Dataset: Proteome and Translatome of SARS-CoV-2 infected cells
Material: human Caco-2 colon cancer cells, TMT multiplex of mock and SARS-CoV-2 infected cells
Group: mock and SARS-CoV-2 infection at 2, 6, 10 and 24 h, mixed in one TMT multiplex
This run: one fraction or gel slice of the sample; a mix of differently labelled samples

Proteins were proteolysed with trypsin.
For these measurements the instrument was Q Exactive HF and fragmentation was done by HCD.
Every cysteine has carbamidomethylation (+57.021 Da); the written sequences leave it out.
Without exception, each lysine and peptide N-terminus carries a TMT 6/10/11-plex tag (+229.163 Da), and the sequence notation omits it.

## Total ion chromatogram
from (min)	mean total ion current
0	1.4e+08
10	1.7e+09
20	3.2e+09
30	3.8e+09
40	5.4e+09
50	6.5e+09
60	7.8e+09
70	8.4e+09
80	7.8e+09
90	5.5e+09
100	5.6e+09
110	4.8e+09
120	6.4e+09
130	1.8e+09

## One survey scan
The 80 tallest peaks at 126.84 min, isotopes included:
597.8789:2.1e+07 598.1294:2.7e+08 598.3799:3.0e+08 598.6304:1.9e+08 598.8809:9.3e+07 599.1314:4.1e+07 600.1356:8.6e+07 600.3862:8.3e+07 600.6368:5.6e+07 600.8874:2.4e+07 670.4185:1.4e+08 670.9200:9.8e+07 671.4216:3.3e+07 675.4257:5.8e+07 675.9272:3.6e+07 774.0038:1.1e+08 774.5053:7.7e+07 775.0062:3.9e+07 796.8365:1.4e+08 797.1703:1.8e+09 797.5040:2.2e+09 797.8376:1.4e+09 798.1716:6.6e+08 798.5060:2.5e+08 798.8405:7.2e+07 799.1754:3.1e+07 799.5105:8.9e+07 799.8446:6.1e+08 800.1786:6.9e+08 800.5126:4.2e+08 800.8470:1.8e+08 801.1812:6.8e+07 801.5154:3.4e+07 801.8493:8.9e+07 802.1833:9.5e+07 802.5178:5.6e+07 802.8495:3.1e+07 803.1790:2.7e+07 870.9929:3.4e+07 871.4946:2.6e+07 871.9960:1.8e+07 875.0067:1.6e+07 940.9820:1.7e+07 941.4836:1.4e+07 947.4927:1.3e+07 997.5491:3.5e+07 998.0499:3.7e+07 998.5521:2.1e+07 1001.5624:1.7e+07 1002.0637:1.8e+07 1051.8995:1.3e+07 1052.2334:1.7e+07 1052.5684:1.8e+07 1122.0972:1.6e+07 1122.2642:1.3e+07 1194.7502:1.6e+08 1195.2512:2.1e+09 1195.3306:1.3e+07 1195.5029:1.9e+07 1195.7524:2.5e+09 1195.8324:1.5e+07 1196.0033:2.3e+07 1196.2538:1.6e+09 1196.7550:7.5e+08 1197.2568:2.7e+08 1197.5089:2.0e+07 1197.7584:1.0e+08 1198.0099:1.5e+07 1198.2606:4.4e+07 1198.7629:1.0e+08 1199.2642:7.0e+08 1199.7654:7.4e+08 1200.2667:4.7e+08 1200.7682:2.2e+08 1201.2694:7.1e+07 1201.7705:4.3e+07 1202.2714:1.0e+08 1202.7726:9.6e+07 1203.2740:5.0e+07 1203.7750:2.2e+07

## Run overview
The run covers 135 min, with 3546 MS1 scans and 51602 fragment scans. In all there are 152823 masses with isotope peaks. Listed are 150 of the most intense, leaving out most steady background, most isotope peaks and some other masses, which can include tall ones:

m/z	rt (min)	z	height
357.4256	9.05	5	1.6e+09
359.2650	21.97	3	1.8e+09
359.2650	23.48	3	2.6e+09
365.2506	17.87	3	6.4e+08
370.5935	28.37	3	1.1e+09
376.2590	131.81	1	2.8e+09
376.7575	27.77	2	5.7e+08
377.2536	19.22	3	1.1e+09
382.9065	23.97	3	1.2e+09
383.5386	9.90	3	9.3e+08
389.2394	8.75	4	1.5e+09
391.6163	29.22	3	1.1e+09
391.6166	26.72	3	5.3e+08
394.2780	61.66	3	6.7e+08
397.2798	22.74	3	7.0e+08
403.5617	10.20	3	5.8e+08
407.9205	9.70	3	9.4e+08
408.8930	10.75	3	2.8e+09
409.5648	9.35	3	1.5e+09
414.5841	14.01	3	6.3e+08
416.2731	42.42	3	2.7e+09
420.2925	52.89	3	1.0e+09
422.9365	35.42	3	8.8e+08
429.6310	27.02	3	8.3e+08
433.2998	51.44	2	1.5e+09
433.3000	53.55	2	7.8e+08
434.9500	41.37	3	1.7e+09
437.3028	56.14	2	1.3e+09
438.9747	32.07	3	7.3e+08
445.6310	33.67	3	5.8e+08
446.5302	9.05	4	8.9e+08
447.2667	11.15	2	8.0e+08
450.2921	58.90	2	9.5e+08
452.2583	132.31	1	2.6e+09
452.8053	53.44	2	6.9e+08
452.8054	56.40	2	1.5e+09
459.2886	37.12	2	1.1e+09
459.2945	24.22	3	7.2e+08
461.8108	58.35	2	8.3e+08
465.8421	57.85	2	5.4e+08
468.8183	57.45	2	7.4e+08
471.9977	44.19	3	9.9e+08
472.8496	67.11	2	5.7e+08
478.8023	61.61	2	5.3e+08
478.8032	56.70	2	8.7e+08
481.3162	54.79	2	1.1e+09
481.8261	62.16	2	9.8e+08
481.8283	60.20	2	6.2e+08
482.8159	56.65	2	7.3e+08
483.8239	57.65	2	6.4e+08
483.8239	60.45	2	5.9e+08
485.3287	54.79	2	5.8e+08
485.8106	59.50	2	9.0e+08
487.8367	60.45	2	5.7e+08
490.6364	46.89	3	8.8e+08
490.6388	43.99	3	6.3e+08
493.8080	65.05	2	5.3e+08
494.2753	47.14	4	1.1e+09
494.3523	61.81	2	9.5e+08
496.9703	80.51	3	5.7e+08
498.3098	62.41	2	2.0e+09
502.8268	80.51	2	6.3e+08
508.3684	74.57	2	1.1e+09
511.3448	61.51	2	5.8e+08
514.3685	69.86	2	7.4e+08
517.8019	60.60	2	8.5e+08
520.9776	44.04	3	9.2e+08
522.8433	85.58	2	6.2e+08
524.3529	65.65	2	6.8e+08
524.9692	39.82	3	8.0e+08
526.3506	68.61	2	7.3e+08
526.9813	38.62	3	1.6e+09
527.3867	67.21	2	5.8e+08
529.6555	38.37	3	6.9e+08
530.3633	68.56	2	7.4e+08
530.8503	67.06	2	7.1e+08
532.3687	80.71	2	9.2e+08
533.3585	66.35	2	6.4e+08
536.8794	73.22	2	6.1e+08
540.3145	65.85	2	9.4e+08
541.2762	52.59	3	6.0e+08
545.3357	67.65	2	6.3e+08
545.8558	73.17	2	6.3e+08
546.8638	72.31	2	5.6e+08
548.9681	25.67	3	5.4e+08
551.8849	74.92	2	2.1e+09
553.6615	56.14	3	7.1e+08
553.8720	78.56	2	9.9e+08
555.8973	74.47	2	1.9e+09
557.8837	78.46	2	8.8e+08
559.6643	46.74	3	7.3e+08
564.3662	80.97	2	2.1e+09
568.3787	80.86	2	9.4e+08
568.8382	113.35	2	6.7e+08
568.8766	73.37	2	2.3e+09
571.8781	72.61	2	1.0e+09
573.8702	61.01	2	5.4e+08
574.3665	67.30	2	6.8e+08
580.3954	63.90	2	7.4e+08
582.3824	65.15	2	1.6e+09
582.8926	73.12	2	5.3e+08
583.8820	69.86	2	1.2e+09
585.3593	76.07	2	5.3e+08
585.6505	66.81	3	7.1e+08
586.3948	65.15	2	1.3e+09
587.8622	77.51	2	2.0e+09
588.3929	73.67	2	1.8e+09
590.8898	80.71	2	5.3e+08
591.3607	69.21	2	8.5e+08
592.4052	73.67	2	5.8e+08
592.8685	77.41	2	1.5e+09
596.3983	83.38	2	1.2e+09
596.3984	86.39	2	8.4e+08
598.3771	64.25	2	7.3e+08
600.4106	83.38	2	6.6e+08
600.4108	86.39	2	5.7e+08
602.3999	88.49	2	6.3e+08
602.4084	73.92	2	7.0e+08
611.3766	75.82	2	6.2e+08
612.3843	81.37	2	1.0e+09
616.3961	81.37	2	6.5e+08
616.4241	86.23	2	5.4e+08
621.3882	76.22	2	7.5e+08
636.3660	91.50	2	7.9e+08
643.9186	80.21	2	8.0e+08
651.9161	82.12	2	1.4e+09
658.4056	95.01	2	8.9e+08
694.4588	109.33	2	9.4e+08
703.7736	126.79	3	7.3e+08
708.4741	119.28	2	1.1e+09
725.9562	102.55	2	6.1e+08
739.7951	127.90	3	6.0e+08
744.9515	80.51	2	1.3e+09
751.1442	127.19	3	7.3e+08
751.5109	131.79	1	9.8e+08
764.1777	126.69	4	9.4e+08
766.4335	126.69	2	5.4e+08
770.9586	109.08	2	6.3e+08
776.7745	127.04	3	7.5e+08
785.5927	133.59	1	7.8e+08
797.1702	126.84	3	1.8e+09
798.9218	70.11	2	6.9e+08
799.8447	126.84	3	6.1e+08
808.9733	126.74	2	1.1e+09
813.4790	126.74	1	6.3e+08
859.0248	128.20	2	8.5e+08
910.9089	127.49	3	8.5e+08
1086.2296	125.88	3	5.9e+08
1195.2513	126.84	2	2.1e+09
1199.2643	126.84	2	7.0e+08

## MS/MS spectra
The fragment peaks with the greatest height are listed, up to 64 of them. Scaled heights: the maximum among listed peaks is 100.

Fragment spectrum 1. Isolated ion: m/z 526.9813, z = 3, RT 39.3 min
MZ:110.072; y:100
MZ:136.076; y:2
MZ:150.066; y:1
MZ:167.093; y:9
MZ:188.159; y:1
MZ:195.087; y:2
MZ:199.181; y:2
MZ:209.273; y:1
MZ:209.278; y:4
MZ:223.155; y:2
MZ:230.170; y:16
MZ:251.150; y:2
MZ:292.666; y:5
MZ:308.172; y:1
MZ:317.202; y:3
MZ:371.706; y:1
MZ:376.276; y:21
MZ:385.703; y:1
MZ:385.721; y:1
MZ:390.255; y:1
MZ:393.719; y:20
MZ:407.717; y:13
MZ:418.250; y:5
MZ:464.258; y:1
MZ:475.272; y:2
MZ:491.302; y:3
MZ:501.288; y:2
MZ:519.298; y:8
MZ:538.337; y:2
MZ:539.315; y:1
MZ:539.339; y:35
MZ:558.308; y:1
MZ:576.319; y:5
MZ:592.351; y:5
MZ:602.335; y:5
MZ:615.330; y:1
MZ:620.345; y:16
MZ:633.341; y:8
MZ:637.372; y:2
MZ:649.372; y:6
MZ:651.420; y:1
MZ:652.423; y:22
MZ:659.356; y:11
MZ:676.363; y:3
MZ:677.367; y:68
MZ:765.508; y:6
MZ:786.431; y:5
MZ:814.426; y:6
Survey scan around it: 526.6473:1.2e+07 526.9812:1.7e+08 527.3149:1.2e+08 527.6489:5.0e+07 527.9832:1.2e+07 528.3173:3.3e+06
Ion assignments:
| m/z | ion |
|---|---|
| 110.072 | immonium H |
| 136.076 | immonium Y |
| 167.093 | GH-CO internal |
| 195.087 | GH internal |
| 223.155 | HL-CO internal |
| 230.170 | cleaved tag |
| 251.150 | HL internal |
| 308.172 | GHL internal |
| 317.202 | b1 |
| 376.276 | y1 |
| 390.255 | a2 |
| 407.717 | b6++ |
| 418.250 | b2 |
| 464.258 | b7++ |
| 491.302 | a3 |
| 501.288 | b3-H2O |
| 519.298 | b3 |
| 539.339 | y2 |
| 592.351 | a4 |
| 602.335 | b9++ |
| 620.345 | b4 |
| 649.372 | a5 |
| 652.423 | y3 |
| 659.356 | b5-H2O |
| 677.367 | b5 |
| 765.508 | y4 |
| 786.431 | a6 |
| 814.426 | b6 |
Call: STTTGHLIYK
Est. probability: 99%
Other contenders: none in contention
Protein: Elongation factor 1-alpha 1 (EEF1A1, P68104) (or a close relative)

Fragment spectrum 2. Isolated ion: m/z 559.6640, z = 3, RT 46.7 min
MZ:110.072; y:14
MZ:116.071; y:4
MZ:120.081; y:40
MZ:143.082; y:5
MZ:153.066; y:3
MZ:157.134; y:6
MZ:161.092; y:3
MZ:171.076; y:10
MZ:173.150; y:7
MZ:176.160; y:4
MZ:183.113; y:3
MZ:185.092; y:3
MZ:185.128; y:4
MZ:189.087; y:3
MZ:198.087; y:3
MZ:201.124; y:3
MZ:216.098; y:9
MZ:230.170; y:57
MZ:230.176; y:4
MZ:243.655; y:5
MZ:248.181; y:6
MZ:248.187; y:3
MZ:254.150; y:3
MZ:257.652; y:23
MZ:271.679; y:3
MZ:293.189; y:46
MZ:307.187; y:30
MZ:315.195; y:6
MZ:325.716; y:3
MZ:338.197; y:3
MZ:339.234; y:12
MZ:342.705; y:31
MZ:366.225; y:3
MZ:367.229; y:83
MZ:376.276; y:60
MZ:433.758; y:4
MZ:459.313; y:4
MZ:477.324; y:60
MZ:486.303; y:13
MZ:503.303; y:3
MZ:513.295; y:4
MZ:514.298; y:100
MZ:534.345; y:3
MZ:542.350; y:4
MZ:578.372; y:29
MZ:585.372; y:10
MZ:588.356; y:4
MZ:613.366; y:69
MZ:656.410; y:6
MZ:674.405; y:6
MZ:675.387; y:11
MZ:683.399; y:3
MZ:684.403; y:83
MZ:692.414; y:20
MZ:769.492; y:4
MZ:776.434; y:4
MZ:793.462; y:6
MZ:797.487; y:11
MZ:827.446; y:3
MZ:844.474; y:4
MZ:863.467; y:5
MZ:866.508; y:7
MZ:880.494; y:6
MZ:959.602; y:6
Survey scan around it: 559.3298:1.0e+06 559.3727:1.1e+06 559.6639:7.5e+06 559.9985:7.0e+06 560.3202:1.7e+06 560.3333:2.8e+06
Ion assignments:
| m/z | ion |
|---|---|
| 110.072 | immonium H |
| 120.081 | immonium F |
| 157.134 | AL-CO internal |
| 161.092 | ST-CO internal |
| 171.076 | ST-H2O internal |
| 183.113 | LS-H2O internal |
| 185.128 | AL internal |
| 189.087 | ST internal |
| 198.087 | TN-H2O internal |
| 201.124 | LS internal |
| 216.098 | TN internal |
| 230.170 | cleaved tag |
| 257.652 | b2++ |
| 307.187 | b3++ |
| 338.197 | y4-NH3++ |
| 339.234 | a1 |
| 342.705 | b4++ |
| 367.229 | b1 |
| 376.276 | y1 |
| 433.758 | b6-H2O++ |
| 459.313 | y2-H2O |
| 477.324 | y2 |
| 486.303 | a2 |
| 514.298 | b2 |
| 578.372 | y3 |
| 585.372 | a3 |
| 613.366 | b3 |
| 656.410 | a4 |
| 674.405 | y4-H2O |
| 675.387 | y4-NH3 |
| 684.403 | b4 |
| 692.414 | y4 |
| 769.492 | a5 |
| 776.434 | y5-NH3 |
| 793.462 | y5 |
| 797.487 | b5 |
| 863.467 | y6-NH3 |
| 866.508 | b6-H2O |
| 880.494 | y6 |
Call: HFVALSTNTTK
Est. probability: 99%
Other contenders: none in contention
Protein: Glucose-6-phosphate isomerase (GPI, P06744)

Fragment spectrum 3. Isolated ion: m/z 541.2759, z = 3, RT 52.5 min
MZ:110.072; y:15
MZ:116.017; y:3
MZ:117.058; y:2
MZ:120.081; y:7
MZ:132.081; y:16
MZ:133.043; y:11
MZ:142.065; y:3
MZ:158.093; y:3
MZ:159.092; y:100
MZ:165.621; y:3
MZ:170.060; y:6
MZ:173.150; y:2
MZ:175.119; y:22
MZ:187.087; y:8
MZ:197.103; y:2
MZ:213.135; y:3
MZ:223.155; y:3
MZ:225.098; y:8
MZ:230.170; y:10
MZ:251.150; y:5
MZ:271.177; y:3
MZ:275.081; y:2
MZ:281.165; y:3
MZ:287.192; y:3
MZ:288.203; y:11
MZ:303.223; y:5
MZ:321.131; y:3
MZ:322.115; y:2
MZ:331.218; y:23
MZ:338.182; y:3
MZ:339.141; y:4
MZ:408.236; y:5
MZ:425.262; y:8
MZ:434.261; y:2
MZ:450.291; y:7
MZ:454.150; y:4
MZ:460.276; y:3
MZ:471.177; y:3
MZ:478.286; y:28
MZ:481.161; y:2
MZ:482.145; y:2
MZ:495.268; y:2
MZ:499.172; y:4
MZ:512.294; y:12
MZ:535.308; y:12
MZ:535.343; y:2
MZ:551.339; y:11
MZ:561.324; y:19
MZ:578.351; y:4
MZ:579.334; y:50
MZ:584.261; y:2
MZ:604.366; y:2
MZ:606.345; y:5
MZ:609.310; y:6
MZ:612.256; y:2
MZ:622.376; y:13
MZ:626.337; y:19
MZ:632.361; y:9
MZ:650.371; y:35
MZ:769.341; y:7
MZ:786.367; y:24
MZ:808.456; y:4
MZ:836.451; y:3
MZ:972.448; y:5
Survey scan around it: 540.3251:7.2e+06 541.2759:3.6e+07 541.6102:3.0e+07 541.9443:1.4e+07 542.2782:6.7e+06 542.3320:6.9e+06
Ion assignments:
| m/z | ion |
|---|---|
| 110.072 | immonium H |
| 120.081 | immonium F |
| 133.043 | immonium C(cam) |
| 158.093 | y1-NH3 |
| 159.092 | immonium W |
| 175.119 | y1 |
| 197.103 | SH-CO internal |
| 213.135 | y3++ |
| 223.155 | HL-CO internal |
| 225.098 | SH internal |
| 230.170 | cleaved tag |
| 251.150 | HL internal |
| 271.177 | y2-NH3 |
| 275.081 | CN internal |
| 288.203 | y2 |
| 303.223 | a1 |
| 321.131 | NSH-H2O internal |
| 331.218 | b1 |
| 338.182 | SHL internal |
| 339.141 | NSH internal |
| 408.236 | y3-NH3 |
| 425.262 | y3 |
| 450.291 | a2 |
| 460.276 | b2-H2O |
| 478.286 | b2 |
| 495.268 | y4-NH3 |
| 499.172 | CNSH internal |
| 512.294 | y4 |
| 551.339 | a3 |
| 561.324 | b3-H2O |
| 579.334 | b3 |
| 609.310 | y5-NH3 |
| 622.376 | a4 |
| 626.337 | y5 |
| 632.361 | b4-H2O |
| 650.371 | b4 |
| 769.341 | y6-NH3 |
| 786.367 | y6 |
| 808.456 | a5 |
| 836.451 | b5 |
| 972.448 | y7 |
Call: TFTAWCNSHLR
Est. probability: 99%
Other contenders: none in contention
Protein: Alpha-actinin-4 (ACTN4, O43707) (or a close relative)

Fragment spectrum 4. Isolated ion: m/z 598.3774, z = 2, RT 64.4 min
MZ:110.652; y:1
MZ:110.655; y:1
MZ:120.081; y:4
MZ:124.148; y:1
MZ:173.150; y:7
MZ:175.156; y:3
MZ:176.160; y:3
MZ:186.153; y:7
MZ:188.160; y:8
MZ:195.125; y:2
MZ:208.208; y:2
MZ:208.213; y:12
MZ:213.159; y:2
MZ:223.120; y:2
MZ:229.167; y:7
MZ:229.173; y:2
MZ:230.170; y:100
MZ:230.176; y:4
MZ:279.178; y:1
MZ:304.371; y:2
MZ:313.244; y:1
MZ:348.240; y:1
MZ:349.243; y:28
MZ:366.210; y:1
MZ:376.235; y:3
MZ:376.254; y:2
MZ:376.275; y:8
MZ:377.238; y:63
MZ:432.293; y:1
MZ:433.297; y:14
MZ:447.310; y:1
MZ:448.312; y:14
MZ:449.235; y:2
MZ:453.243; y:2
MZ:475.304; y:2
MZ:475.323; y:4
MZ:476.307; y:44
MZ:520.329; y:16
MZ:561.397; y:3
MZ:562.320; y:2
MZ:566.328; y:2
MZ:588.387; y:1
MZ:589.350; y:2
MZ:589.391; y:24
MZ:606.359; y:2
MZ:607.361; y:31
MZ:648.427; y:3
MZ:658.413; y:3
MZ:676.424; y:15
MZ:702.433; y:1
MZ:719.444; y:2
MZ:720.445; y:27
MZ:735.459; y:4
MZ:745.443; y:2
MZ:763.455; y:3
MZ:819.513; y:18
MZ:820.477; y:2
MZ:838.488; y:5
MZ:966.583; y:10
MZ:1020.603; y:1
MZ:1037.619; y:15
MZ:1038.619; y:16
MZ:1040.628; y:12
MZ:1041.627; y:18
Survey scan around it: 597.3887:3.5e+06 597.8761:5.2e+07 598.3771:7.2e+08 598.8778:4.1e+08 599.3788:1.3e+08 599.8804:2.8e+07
Ion assignments:
| m/z | ion |
|---|---|
| 120.081 | immonium F |
| 213.159 | VL internal |
| 230.170 | cleaved tag |
| 349.243 | a1 |
| 376.275 | y1 |
| 377.238 | b1 |
| 433.297 | y2 |
| 448.312 | a2 |
| 476.307 | b2 |
| 520.329 | y3 |
| 561.397 | a3 |
| 589.350 | y4-H2O |
| 589.391 | b3 |
| 607.361 | y4 |
| 648.427 | a4 |
| 658.413 | b4-H2O |
| 676.424 | b4 |
| 702.433 | y5-H2O |
| 720.445 | y5 |
| 735.459 | a5 |
| 745.443 | b5-H2O |
| 763.455 | b5 |
| 819.513 | y6 |
| 820.477 | b6 |
Call: FVLSSGK
Est. probability: 99%
Other contenders: none in contention
Protein: Calreticulin (CALR, P27797)

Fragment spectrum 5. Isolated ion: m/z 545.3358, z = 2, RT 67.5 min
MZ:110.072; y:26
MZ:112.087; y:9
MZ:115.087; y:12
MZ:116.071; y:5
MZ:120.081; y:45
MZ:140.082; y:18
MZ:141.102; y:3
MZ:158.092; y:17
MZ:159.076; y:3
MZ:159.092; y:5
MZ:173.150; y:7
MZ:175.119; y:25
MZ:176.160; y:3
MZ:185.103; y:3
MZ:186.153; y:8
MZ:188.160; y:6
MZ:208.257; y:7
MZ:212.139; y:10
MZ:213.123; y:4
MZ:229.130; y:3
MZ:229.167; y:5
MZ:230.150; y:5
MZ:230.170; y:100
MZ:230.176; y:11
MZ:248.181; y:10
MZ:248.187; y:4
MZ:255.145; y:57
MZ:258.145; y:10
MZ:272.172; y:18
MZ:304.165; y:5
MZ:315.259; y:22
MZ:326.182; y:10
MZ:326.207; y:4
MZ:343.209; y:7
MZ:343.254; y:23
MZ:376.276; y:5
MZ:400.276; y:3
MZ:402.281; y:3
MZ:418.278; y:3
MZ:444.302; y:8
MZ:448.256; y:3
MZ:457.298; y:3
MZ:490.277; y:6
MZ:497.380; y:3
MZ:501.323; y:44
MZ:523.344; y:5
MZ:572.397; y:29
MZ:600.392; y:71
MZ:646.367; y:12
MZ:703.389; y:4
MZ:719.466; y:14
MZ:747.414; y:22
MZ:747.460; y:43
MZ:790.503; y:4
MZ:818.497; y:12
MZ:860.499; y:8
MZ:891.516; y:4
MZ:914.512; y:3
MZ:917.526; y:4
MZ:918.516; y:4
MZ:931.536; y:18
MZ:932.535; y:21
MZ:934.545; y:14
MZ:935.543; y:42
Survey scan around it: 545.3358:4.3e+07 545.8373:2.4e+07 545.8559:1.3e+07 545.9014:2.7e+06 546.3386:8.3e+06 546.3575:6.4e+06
Ion assignments:
| m/z | ion |
|---|---|
| 112.087 | immonium R-NH3 |
| 120.081 | immonium F |
| 158.092 | y1-NH3 |
| 159.076 | TG internal |
| 175.119 | y1 |
| 230.170 | cleaved tag |
| 255.145 | y2-NH3 |
| 258.145 | TGV internal |
| 272.172 | y2 |
| 304.165 | GVF internal |
| 315.259 | a1 |
| 326.182 | y3-NH3 |
| 343.209 | y3 |
| 343.254 | b1 |
| 444.302 | b2 |
| 490.277 | y4 |
| 501.323 | b3 |
| 572.397 | a4 |
| 600.392 | b4 |
| 646.367 | y6 |
| 719.466 | a5 |
| 747.414 | y7 |
| 747.460 | b5 |
| 790.503 | a6 |
| 818.497 | b6 |
Call: LTGVFAPR
Est. probability: 99%
Other contenders: none in contention
Protein: Small ribosomal subunit protein eS4, X isoform (RPS4X, P62701) (or a close relative)

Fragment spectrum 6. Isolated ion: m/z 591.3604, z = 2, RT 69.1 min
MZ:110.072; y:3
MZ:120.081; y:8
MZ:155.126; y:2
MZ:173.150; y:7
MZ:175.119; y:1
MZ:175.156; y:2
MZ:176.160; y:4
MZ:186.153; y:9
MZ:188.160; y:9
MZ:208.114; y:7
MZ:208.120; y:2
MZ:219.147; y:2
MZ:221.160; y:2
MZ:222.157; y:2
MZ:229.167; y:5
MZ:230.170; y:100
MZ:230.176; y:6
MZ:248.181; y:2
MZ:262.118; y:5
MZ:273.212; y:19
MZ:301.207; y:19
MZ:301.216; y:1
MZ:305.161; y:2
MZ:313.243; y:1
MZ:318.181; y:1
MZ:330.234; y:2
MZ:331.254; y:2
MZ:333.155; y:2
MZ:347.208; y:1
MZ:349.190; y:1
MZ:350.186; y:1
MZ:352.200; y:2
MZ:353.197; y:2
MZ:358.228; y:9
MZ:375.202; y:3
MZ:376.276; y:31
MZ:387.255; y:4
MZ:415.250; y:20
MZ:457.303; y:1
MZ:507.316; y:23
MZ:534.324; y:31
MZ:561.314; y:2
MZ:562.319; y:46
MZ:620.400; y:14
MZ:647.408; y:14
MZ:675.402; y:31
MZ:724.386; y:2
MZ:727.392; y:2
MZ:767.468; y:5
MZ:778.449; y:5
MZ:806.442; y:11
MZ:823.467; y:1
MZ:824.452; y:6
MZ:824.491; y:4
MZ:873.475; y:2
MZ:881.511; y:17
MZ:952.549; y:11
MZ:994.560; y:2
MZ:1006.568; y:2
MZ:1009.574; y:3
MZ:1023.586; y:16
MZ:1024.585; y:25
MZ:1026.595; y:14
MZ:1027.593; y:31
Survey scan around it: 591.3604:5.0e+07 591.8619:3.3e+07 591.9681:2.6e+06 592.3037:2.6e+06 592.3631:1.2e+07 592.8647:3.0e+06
Ion assignments:
| m/z | ion |
|---|---|
| 120.081 | immonium F |
| 230.170 | cleaved tag |
| 262.118 | GGF internal |
| 273.212 | a1 |
| 301.207 | b1 |
| 318.181 | GFL internal |
| 330.234 | a2 |
| 358.228 | b2 |
| 375.202 | GGFL internal |
| 376.276 | y1 |
| 387.255 | a3 |
| 415.250 | b3 |
| 507.316 | y2 |
| 534.324 | a4 |
| 562.319 | b4 |
| 620.400 | y3 |
| 647.408 | a5 |
| 675.402 | b5 |
| 767.468 | y4 |
| 778.449 | a6 |
| 806.442 | b6 |
| 824.491 | y5 |
| 881.511 | y6 |
Call: AGGFLMK
Est. probability: 99%
Other contenders: none in contention
Protein: Phosphoglycerate kinase 1 (PGK1, P00558)

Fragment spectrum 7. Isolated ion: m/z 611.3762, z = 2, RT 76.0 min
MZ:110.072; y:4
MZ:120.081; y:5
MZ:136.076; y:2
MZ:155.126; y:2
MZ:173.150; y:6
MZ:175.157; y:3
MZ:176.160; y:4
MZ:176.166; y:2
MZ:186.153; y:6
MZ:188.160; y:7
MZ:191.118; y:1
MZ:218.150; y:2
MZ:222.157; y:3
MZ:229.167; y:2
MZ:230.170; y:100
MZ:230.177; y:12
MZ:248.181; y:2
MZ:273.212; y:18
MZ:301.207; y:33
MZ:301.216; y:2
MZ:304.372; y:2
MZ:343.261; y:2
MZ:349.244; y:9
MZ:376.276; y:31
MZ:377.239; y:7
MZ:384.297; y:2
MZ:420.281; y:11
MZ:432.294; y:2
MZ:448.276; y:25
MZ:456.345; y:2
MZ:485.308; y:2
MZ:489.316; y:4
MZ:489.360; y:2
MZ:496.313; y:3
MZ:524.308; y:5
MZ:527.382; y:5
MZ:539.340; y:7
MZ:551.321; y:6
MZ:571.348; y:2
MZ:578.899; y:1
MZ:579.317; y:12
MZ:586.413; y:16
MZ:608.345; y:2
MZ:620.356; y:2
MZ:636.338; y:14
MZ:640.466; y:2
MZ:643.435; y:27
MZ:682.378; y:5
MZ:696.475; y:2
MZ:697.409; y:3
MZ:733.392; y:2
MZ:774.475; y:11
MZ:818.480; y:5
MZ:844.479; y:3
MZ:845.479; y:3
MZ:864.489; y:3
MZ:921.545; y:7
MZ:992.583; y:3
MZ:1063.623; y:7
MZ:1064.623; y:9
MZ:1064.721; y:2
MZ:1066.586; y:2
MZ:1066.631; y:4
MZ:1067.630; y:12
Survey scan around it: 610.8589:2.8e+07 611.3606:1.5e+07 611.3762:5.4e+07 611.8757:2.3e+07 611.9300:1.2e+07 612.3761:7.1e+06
Ion assignments:
| m/z | ion |
|---|---|
| 120.081 | immonium F |
| 230.170 | cleaved tag |
| 273.212 | a1 |
| 301.207 | b1 |
| 376.276 | y1 |
| 420.281 | a2 |
| 448.276 | b2 |
| 489.360 | y2 |
| 551.321 | a3 |
| 579.317 | b3 |
| 586.413 | y3 |
| 608.345 | a4 |
| 636.338 | b4 |
| 643.435 | y4 |
| 733.392 | b5 |
| 774.475 | y5 |
| 921.545 | y6 |
Call: AFMGPLK
Est. probability: 99%
Other contenders: none in contention
Protein: Large ribosomal subunit protein uL3 (RPL3, P39023)

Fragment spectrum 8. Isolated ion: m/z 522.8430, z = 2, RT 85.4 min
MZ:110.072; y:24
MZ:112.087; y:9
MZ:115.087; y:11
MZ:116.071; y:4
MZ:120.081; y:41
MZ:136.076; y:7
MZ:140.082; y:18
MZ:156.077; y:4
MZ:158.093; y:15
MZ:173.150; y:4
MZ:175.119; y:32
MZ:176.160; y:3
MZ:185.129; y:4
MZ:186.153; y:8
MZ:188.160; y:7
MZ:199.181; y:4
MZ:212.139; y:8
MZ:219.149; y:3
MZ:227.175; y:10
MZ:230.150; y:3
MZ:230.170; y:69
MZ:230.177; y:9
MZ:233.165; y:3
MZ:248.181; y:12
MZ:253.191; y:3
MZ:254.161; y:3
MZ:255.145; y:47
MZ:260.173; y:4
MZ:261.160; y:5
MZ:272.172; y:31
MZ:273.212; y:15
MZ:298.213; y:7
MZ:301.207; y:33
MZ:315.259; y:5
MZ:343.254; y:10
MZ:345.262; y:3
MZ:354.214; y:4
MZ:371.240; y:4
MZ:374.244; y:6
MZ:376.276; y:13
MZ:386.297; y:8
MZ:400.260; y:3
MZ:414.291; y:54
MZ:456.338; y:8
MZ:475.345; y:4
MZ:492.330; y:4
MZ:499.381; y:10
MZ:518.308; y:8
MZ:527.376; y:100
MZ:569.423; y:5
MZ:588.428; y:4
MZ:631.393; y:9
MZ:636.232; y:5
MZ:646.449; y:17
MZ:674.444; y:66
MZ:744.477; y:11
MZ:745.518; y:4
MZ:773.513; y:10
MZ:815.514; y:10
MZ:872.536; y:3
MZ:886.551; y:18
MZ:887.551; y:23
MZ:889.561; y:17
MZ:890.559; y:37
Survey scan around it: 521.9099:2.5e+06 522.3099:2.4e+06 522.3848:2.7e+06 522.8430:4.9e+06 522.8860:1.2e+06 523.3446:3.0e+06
Ion assignments:
| m/z | ion |
|---|---|
| 112.087 | immonium R-NH3 |
| 120.081 | immonium F |
| 158.093 | y1-NH3 |
| 175.119 | y1 |
| 199.181 | LL-CO internal |
| 227.175 | LL internal |
| 230.170 | cleaved tag |
| 233.165 | LF-CO internal |
| 254.161 | y2-H2O |
| 255.145 | y2-NH3 |
| 261.160 | LF internal |
| 272.172 | y2 |
| 273.212 | a1 |
| 301.207 | b1 |
| 354.214 | y3-NH3 |
| 371.240 | y3 |
| 374.244 | LLF internal |
| 386.297 | a2 |
| 414.291 | b2 |
| 499.381 | a3 |
| 518.308 | y4 |
| 527.376 | b3 |
| 631.393 | y5 |
| 646.449 | a4 |
| 674.444 | b4 |
| 744.477 | y6 |
| 745.518 | a5 |
| 773.513 | b5 |
Call: ALLFVPR
Est. probability: 85%
Other contenders: AILFVPR (prob. 10%)
Leucine and isoleucine cannot be told apart here.
Protein: Heat shock protein HSP 90-alpha (HSP90AA1, P07900) (or a close relative)

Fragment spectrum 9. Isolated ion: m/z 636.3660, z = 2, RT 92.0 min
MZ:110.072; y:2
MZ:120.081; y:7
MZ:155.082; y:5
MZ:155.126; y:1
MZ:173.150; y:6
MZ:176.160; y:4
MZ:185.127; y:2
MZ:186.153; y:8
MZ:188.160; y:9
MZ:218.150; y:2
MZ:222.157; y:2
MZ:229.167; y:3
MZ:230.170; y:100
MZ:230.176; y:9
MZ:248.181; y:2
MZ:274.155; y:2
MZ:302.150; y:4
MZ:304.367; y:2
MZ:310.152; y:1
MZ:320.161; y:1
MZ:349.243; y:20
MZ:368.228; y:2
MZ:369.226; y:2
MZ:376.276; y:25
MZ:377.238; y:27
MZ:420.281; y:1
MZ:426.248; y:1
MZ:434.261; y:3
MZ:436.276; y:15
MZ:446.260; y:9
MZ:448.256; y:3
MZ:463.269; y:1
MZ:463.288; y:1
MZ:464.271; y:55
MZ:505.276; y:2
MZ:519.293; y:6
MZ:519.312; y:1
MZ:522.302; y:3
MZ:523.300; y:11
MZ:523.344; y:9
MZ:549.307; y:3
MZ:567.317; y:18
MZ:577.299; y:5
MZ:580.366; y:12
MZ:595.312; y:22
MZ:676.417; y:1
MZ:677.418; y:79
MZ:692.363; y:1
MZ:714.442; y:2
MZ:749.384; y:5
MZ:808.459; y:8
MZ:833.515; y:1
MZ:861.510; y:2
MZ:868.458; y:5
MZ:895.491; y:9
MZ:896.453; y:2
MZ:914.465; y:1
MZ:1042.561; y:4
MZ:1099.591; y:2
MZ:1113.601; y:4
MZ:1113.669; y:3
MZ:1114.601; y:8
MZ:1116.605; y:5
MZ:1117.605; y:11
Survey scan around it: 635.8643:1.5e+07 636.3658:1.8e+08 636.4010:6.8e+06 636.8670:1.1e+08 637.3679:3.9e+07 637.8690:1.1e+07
Ion assignments:
| m/z | ion |
|---|---|
| 120.081 | immonium F |
| 155.082 | PG internal |
| 230.170 | cleaved tag |
| 302.150 | PGF internal |
| 349.243 | a1 |
| 376.276 | y1 |
| 377.238 | b1 |
| 436.276 | a2 |
| 446.260 | b2-H2O |
| 464.271 | b2 |
| 523.344 | y2 |
| 567.317 | a3 |
| 577.299 | b3-H2O |
| 580.366 | y3 |
| 595.312 | b3 |
| 677.418 | y4 |
| 692.363 | b4 |
| 749.384 | b5 |
| 808.459 | y5 |
| 868.458 | a6 |
| 895.491 | y6 |
| 896.453 | b6 |
Call: FSMPGFK
Est. probability: 99%
Other contenders: none in contention
Protein: Neuroblast differentiation-associated protein AHNAK (AHNAK, Q09666)

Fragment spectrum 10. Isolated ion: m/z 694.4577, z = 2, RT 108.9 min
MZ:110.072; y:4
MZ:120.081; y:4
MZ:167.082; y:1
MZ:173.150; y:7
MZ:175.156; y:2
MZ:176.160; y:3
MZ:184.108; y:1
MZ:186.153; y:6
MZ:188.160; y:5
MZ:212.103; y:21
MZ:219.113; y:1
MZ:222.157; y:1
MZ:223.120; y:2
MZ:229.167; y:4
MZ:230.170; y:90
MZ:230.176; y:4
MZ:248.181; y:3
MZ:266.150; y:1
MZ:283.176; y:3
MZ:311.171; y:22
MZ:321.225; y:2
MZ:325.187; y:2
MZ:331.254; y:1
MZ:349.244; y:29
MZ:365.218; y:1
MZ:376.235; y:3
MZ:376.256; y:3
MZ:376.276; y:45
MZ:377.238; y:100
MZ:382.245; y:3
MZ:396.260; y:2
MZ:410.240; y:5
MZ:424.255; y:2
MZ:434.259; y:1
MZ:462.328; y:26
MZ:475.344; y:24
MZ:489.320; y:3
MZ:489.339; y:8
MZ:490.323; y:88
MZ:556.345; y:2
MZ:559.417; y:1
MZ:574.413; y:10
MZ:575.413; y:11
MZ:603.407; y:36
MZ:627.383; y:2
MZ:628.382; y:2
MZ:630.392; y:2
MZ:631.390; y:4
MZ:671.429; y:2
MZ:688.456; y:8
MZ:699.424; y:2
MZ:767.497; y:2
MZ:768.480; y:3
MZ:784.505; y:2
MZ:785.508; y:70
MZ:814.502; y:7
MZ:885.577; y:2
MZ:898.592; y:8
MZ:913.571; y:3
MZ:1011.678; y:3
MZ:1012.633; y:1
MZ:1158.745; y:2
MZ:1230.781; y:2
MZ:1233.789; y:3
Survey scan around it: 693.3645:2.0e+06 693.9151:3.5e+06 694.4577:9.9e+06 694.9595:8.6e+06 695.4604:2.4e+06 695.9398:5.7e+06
Ion assignments:
| m/z | ion |
|---|---|
| 120.081 | immonium F |
| 184.108 | PN-CO internal |
| 212.103 | PN internal |
| 230.170 | cleaved tag |
| 311.171 | PNV internal |
| 325.187 | IPN internal |
| 349.244 | a1 |
| 376.276 | y1 |
| 377.238 | b1 |
| 410.240 | PNVV internal |
| 424.255 | IPNV internal |
| 462.328 | a2 |
| 475.344 | y2 |
| 490.323 | b2 |
| 574.413 | y3 |
| 575.413 | a3 |
| 603.407 | b3 |
| 671.429 | y4-NH3 |
| 688.456 | y4 |
| 768.480 | y5-NH3 |
| 785.508 | y5 |
| 814.502 | b5 |
| 885.577 | a6 |
| 898.592 | y6 |
| 913.571 | b6 |
| 1011.678 | y7 |
| 1012.633 | b7 |
Call: FIIPNVVK
Est. probability: 99%
Other contenders: none in contention
Protein: L-lactate dehydrogenase A chain (LDHA, P00338)

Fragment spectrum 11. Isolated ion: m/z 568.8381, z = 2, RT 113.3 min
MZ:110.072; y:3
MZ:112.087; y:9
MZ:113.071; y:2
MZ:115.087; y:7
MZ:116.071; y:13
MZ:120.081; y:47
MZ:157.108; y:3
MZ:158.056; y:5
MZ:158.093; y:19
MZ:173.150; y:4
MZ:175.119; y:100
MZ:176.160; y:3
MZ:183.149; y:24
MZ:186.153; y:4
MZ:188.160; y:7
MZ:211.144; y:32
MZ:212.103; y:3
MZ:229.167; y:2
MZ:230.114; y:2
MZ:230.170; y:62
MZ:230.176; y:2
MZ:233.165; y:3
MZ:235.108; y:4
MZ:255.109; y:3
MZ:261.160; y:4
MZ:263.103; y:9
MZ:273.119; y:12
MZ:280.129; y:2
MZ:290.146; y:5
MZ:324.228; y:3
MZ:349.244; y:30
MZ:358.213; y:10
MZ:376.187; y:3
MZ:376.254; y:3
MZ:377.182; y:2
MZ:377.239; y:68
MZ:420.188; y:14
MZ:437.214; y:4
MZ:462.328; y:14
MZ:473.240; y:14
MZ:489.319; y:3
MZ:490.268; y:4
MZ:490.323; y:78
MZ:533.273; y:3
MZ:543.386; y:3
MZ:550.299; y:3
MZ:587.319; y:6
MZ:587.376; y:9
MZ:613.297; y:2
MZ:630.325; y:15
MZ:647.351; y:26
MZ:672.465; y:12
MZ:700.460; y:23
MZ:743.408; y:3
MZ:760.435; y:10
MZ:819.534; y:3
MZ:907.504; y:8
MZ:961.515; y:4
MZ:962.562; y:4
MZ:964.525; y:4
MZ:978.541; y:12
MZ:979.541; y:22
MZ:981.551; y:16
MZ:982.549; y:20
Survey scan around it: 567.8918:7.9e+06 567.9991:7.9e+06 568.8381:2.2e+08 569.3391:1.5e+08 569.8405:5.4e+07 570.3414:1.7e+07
Ion assignments:
| m/z | ion |
|---|---|
| 112.087 | immonium R-NH3 |
| 120.081 | immonium F |
| 157.108 | y1-H2O |
| 158.093 | y1-NH3 |
| 175.119 | y1 |
| 183.149 | LP-CO internal |
| 211.144 | LP internal |
| 230.170 | cleaved tag |
| 233.165 | LF-CO internal |
| 235.108 | FD-CO internal |
| 261.160 | LF internal |
| 263.103 | FD internal |
| 273.119 | y2-NH3 |
| 290.146 | y2 |
| 324.228 | LPL internal |
| 349.244 | a1 |
| 358.213 | PLF internal |
| 376.187 | LFD internal |
| 377.239 | b1 |
| 420.188 | y3-NH3 |
| 437.214 | y3 |
| 462.328 | a2 |
| 473.240 | PLFD internal |
| 490.323 | b2 |
| 533.273 | y4-NH3 |
| 550.299 | y4 |
| 587.376 | b3 |
| 630.325 | y5-NH3 |
| 647.351 | y5 |
| 672.465 | a4 |
| 700.460 | b4 |
| 743.408 | y6-NH3 |
| 760.435 | y6 |
| 962.562 | b6 |
Call: FLPLFDR
Est. probability: 99%
Other contenders: none in contention
Protein: 10 kDa heat shock protein, mitochondrial (HSPE1, P61604)

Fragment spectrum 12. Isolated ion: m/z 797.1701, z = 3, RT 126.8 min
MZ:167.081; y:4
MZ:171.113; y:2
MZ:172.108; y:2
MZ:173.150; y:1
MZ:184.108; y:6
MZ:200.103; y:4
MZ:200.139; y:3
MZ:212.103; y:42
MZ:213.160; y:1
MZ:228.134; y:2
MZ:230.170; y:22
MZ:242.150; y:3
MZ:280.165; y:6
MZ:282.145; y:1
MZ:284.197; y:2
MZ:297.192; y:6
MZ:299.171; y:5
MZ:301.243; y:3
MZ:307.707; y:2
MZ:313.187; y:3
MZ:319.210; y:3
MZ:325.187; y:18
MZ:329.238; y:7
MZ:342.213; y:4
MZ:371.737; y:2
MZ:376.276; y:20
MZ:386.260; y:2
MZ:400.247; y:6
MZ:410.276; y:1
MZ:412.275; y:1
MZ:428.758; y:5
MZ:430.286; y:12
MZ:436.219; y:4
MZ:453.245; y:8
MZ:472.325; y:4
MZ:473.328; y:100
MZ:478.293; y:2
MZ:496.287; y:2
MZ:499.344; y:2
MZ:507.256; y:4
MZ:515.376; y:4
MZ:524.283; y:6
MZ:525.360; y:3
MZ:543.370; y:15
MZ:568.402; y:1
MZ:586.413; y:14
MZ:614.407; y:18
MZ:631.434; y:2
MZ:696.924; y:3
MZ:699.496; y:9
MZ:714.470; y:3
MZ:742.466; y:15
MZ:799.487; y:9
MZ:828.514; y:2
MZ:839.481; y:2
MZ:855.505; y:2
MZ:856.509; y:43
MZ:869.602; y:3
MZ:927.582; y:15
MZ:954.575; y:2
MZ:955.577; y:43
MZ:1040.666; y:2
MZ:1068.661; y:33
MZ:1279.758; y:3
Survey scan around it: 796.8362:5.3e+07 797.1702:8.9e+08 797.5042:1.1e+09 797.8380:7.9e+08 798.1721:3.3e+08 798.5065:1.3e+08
Ion assignments:
| m/z | ion |
|---|---|
| 171.113 | AV internal |
| 172.108 | AQ-CO internal |
| 184.108 | PN-CO internal |
| 200.103 | AQ internal |
| 200.139 | NI-CO internal |
| 212.103 | PN internal |
| 213.160 | VL internal |
| 228.134 | NI internal |
| 230.170 | cleaved tag |
| 242.150 | IQ internal |
| 284.197 | AVL internal |
| 299.171 | QAV internal |
| 301.243 | a1 |
| 313.187 | IAQ internal |
| 325.187 | LPN internal |
| 329.238 | b1 |
| 376.276 | y1 |
| 412.275 | b2-H2O |
| 430.286 | b2 |
| 453.245 | PNIQ internal |
| 473.328 | y2 |
| 515.376 | a3 |
| 524.283 | PNIQA internal |
| 525.360 | b3-H2O |
| 543.370 | b3 |
| 568.402 | y3-H2O |
| 586.413 | y3 |
| 614.407 | b4 |
| 699.496 | y4 |
| 714.470 | a5 |
| 742.466 | b5 |
| 799.487 | b6 |
| 828.514 | a7 |
| 839.481 | b7-NH3 |
| 856.509 | b7 |
| 869.602 | y6 |
| 927.582 | a8 |
| 955.577 | b8 |
| 1040.666 | a9 |
| 1068.661 | b9 |
| 1279.758 | b11 |
Call: VTIAQGGVLPNIQAVLLPK
Est. probability: 99%
Other contenders: none in contention
Protein: Histone H2A type 2-A (H2AC18, Q6FI13) (or a close relative)

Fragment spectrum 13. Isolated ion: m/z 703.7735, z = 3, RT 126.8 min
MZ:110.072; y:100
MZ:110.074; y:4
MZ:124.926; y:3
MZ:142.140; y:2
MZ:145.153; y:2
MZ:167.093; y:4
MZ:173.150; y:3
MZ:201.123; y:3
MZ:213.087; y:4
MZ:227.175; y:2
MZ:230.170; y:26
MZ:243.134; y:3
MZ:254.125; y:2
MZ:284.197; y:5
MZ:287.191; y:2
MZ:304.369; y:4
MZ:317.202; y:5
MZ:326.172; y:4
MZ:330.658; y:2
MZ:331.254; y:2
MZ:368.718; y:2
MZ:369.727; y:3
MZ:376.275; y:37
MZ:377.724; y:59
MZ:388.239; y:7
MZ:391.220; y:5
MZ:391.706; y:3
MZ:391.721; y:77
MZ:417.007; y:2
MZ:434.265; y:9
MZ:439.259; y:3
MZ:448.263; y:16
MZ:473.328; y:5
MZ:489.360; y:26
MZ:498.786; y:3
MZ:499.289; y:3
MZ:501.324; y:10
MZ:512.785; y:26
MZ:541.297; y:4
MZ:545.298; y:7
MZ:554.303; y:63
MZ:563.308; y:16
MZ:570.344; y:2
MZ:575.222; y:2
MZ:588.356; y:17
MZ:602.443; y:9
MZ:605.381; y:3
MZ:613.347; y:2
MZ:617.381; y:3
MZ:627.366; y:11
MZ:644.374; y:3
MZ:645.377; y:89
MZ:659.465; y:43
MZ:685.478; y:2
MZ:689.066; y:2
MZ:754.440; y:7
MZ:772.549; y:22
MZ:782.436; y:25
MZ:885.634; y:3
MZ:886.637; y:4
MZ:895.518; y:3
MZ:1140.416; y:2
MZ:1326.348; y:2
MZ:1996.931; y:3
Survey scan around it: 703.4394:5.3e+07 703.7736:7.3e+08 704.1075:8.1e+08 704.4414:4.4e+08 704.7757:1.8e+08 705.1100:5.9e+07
Ion assignments:
| m/z | ion |
|---|---|
| 110.072 | immonium H |
| 201.123 | LS internal |
| 227.175 | IL internal |
| 230.170 | cleaved tag |
| 243.134 | LE internal |
| 284.197 | ILG internal |
| 317.202 | b1 |
| 376.275 | y1 |
| 388.239 | b2 |
| 391.721 | b6++ |
| 439.259 | b7-H2O++ |
| 448.263 | b7++ |
| 473.328 | a3 |
| 489.360 | y2 |
| 501.324 | b3 |
| 512.785 | b8++ |
| 554.303 | b9-H2O++ |
| 563.308 | b9++ |
| 570.344 | b4-H2O |
| 588.356 | b4 |
| 602.443 | y3 |
| 617.381 | a5 |
| 627.366 | b5-H2O |
| 645.377 | b5 |
| 659.465 | y4 |
| 754.440 | b13++ |
| 772.549 | y5 |
| 782.436 | b6 |
| 885.634 | y6 |
| 895.518 | b7 |
Call: SALSGHLETVILGLLK
Est. probability: 99%
Other contenders: none in contention
Protein: Annexin A2 (ANXA2, P07355) (or a close relative)

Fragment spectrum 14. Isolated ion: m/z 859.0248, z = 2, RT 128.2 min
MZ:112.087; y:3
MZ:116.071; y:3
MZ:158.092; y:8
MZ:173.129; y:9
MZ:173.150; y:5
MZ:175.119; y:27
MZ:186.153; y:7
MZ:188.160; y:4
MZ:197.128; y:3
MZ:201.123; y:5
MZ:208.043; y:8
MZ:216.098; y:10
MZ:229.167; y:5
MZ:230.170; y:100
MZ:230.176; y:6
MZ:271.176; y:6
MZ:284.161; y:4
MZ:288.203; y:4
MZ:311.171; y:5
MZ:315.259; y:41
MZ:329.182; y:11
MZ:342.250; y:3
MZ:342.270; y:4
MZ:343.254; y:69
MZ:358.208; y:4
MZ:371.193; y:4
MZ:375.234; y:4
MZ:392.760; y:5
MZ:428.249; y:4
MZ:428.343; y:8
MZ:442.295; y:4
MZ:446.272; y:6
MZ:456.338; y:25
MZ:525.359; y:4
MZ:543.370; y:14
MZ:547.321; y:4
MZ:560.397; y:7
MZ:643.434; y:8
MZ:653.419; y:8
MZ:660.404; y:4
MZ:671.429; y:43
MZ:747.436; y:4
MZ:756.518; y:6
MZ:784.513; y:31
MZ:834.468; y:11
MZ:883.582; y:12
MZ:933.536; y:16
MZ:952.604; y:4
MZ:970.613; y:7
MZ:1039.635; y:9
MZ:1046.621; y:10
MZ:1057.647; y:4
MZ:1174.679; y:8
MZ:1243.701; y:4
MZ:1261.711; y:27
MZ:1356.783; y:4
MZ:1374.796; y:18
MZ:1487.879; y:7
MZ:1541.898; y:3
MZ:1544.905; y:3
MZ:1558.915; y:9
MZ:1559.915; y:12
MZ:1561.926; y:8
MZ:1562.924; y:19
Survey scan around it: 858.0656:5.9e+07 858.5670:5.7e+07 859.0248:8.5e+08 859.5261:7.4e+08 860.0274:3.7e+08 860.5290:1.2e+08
Ion assignments:
| m/z | ion |
|---|---|
| 112.087 | immonium R-NH3 |
| 158.092 | y1-NH3 |
| 173.129 | IS-CO internal |
| 175.119 | y1 |
| 201.123 | IS internal |
| 216.098 | SQ internal |
| 230.170 | cleaved tag |
| 271.176 | y2-NH3 |
| 288.203 | y2 |
| 311.171 | ISQ-H2O internal |
| 315.259 | a1 |
| 329.182 | ISQ internal |
| 343.254 | b1 |
| 358.208 | y3-NH3 |
| 375.234 | y3 |
| 428.249 | SQIV internal |
| 428.343 | a2 |
| 446.272 | y4 |
| 456.338 | b2 |
| 525.359 | b3-H2O |
| 543.370 | b3 |
| 547.321 | y5 |
| 643.434 | a4 |
| 653.419 | b4-H2O |
| 660.404 | y6 |
| 671.429 | b4 |
| 747.436 | y7 |
| 756.518 | a5 |
| 784.513 | b5 |
| 834.468 | y8 |
| 883.582 | b6 |
| 933.536 | y9 |
| 952.604 | b7-H2O |
| 970.613 | b7 |
| 1039.635 | b8-H2O |
| 1046.621 | y10 |
| 1057.647 | b8 |
| 1174.679 | y11 |
| 1243.701 | y12-H2O |
| 1261.711 | y12 |
| 1356.783 | y13-H2O |
| 1374.796 | y13 |
Call: LISQIVSSITASLR
Est. probability: 99%
Other contenders: none in contention
Protein: Tubulin alpha-1B chain (TUBA1B, P68363) (or a close relative)

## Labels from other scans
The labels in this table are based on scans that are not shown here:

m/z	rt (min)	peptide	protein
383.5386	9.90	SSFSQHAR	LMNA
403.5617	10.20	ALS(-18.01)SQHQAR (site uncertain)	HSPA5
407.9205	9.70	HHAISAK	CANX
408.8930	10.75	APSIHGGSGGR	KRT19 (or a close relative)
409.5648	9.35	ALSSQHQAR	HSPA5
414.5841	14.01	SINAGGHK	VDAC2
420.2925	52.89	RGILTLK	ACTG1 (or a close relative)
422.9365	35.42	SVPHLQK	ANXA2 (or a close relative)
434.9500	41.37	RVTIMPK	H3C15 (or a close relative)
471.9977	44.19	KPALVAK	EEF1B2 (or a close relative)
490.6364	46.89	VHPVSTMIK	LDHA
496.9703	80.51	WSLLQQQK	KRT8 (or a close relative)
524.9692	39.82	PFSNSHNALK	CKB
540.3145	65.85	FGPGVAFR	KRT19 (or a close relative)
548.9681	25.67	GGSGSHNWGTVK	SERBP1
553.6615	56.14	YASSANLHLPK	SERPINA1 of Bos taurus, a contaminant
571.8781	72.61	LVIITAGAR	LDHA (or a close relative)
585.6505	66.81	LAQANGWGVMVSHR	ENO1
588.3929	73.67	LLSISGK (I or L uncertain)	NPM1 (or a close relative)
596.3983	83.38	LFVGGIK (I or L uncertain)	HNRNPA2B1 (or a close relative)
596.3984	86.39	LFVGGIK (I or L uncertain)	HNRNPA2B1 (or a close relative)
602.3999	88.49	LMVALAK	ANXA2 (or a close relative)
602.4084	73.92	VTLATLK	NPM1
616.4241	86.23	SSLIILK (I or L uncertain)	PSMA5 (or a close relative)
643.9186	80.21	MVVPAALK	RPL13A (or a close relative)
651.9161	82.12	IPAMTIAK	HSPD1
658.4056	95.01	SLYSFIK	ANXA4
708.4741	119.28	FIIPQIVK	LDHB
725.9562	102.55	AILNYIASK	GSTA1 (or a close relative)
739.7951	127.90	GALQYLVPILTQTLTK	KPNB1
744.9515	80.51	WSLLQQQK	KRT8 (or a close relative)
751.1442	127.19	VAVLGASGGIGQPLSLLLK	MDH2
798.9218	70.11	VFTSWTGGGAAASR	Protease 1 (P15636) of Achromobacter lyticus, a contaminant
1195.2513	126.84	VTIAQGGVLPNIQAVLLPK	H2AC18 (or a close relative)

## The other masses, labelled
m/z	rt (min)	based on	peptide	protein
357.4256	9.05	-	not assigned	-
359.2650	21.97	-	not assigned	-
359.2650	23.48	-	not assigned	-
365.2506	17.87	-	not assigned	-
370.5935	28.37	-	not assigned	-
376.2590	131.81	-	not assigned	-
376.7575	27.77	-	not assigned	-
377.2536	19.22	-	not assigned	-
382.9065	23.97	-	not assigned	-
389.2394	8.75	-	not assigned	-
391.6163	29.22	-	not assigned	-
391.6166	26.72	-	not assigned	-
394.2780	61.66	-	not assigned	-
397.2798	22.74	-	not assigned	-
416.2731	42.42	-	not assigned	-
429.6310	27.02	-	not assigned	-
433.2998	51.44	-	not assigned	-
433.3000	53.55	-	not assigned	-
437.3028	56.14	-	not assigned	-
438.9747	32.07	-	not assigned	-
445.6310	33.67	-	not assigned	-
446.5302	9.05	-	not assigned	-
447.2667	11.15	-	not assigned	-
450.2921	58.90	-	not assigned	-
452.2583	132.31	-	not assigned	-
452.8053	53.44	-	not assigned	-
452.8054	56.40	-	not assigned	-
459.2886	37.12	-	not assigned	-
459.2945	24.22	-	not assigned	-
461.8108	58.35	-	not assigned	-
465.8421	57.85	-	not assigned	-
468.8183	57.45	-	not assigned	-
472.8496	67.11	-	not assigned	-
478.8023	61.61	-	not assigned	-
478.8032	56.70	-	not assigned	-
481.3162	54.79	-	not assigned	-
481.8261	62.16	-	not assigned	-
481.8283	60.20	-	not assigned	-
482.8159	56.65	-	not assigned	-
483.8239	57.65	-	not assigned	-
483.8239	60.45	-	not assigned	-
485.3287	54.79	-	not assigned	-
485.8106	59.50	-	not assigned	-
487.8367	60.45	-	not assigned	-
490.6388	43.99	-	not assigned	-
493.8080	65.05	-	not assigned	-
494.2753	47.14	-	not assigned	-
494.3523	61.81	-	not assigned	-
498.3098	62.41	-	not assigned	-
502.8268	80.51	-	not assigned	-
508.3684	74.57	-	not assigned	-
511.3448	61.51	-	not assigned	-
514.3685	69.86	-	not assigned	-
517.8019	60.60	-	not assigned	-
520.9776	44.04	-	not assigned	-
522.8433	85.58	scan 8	ALLFVPR	HSP90AA1 (or a close relative)
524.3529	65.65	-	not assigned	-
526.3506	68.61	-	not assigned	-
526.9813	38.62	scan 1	STTTGHLIYK	EEF1A1 (or a close relative)
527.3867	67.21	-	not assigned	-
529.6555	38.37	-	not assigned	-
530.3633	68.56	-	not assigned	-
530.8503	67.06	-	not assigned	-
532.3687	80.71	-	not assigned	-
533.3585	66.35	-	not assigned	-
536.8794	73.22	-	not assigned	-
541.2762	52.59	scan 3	TFTAWCNSHLR	ACTN4 (or a close relative)
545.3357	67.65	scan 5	LTGVFAPR	RPS4X (or a close relative)
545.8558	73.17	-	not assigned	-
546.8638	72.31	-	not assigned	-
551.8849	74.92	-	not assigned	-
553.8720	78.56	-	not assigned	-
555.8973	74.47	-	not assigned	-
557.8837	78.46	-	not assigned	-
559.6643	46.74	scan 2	HFVALSTNTTK	GPI
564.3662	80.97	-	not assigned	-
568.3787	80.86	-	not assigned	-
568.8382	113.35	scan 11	FLPLFDR	HSPE1
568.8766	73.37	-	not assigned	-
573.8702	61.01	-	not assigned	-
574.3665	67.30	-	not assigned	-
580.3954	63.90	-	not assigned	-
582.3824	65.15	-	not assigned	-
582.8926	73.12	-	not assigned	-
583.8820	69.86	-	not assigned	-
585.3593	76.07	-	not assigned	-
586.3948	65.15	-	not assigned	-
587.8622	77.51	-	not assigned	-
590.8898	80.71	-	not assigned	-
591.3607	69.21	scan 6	AGGFLMK	PGK1
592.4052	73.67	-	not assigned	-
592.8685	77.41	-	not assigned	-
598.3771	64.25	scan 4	FVLSSGK	CALR
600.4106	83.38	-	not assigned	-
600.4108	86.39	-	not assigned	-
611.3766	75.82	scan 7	AFMGPLK	RPL3
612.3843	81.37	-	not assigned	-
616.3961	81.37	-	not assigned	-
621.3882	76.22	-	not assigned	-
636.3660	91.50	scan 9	FSMPGFK	AHNAK
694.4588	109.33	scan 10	FIIPNVVK	LDHA
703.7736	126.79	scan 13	SALSGHLETVILGLLK	ANXA2 (or a close relative)
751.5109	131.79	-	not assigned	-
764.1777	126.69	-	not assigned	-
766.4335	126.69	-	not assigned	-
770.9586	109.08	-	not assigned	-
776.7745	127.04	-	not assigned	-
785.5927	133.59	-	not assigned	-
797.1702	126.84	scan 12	VTIAQGGVLPNIQAVLLPK	H2AC18 (or a close relative)
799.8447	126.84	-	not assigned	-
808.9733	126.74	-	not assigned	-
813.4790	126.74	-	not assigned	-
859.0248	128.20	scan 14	LISQIVSSITASLR	TUBA1B (or a close relative)
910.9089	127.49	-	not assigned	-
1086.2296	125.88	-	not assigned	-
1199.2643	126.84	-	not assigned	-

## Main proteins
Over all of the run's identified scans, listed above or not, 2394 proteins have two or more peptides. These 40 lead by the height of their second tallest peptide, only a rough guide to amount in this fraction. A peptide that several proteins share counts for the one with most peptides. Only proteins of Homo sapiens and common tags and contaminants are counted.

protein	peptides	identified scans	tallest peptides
60 kDa heat shock protein, mitochondrial (HSPD1, P10809)	19	63	2.5e+09 1.4e+09 4.3e+08
Actin, cytoplasmic 2 (ACTG1, P63261) (or a close relative)	26	66	1.5e+09 1.0e+09 1.0e+09
L-lactate dehydrogenase A chain (LDHA, P00338)	23	57	1.0e+09 9.4e+08 8.8e+08
Keratin, type I cytoskeletal 19 (KRT19, P08727)	25	50	2.8e+09 9.4e+08 1.7e+08
L-lactate dehydrogenase B chain (LDHB, P07195)	10	35	1.1e+09 7.4e+08 1.0e+08
Keratin, type II cytoskeletal 8 (KRT8, P05787)	32	93	1.3e+09 7.3e+08 3.6e+08
Annexin A2 (ANXA2, P07355)	18	40	8.8e+08 7.3e+08 6.3e+08
Nucleophosmin (NPM1, P06748)	9	18	1.8e+09 7.0e+08 4.7e+07
Alpha-actinin-4 (ACTN4, O43707)	19	38	1.2e+09 6.0e+08 3.1e+08
Tubulin beta-4B chain (TUBB4B, P68371) (or a close relative)	20	119	1.0e+09 5.8e+08 4.4e+08
Alpha-1-antiproteinase (SERPINA1, P34955, Bos taurus), a common contaminant	6	16	7.1e+08 5.3e+08 8.4e+07
ADP/ATP translocase 2 (SLC25A5, P05141)	7	20	5.5e+08 5.0e+08 1.8e+08
Alpha-enolase (ENO1, P06733)	18	49	7.1e+08 4.9e+08 2.9e+08
Heat shock protein HSP 90-beta (HSP90AB1, P08238)	23	41	5.0e+08 4.7e+08 7.4e+07
Isocitrate dehydrogenase [NADP] cytoplasmic (IDH1, O75874)	9	28	7.1e+08 4.7e+08 3.1e+08
Pyruvate kinase PKM (PKM, P14618)	23	63	5.3e+08 4.5e+08 1.4e+08
Calreticulin (CALR, P27797)	7	21	7.3e+08 4.4e+08 5.1e+07
ATP synthase F(1) complex subunit beta, mitochondrial (ATP5F1B, P06576)	8	16	5.5e+08 4.3e+08 4.2e+08
Glyceraldehyde-3-phosphate dehydrogenase (GAPDH, P04406)	20	74	1.1e+09 4.2e+08 3.7e+08
Histone H2A type 2-A (H2AC18, Q6FI13) (or a close relative)	8	16	2.1e+09 4.1e+08 2.6e+08
Phosphoglycerate kinase 1 (PGK1, P00558)	16	91	8.5e+08 3.9e+08 2.1e+08
X-ray repair cross-complementing protein 6 (XRCC6, P12956)	7	24	4.6e+08 3.7e+08 3.5e+08
Histone H3.2 (H3C15, Q71DI3) (or a close relative)	5	34	1.7e+09 3.5e+08 6.7e+07
10 kDa heat shock protein, mitochondrial (HSPE1, P61604)	6	12	6.7e+08 3.5e+08 1.4e+07
Tubulin alpha-1B chain (TUBA1B, P68363) (or a close relative)	15	37	8.5e+08 3.4e+08 1.5e+08
Myosin-9 (MYH9, P35579)	18	34	4.2e+08 3.4e+08 1.6e+08
Small ribosomal subunit protein eS4, X isoform (RPS4X, P62701)	11	19	6.3e+08 3.4e+08 1.6e+08
Prelamin-A/C (LMNA, P02545)	10	18	9.3e+08 3.4e+08 2.6e+07
Large ribosomal subunit protein eL14 (RPL14, P50914)	4	15	4.0e+08 3.4e+08 6.3e+07
Ezrin (EZR, P15311)	12	23	3.4e+08 3.3e+08 1.8e+08
Large ribosomal subunit protein eL15 (RPL15, P61313)	5	7	3.6e+08 3.3e+08 9.1e+07
Filamin-A (FLNA, P21333)	43	89	6.5e+08 3.2e+08 2.1e+08
Endoplasmin (HSP90B1, P14625)	12	32	3.9e+08 3.2e+08 2.2e+08
Large ribosomal subunit protein uL3 (RPL3, P39023)	11	23	6.2e+08 3.2e+08 7.9e+07
Elongation factor 2 (EEF2, P13639)	21	71	3.6e+08 3.1e+08 2.8e+08
Neuroblast differentiation-associated protein AHNAK (AHNAK, Q09666)	22	55	7.9e+08 3.1e+08 1.4e+08
Glucose-6-phosphate isomerase (GPI, P06744)	14	40	7.3e+08 3.1e+08 2.3e+08
Polypyrimidine tract-binding protein 1 (PTBP1, P26599)	10	28	3.7e+08 3.1e+08 2.7e+08
Importin subunit beta-1 (KPNB1, Q14974)	10	18	6.0e+08 3.0e+08 2.9e+08
Heat shock cognate 71 kDa protein (HSPA8, P11142)	17	48	3.5e+08 2.8e+08 7.6e+07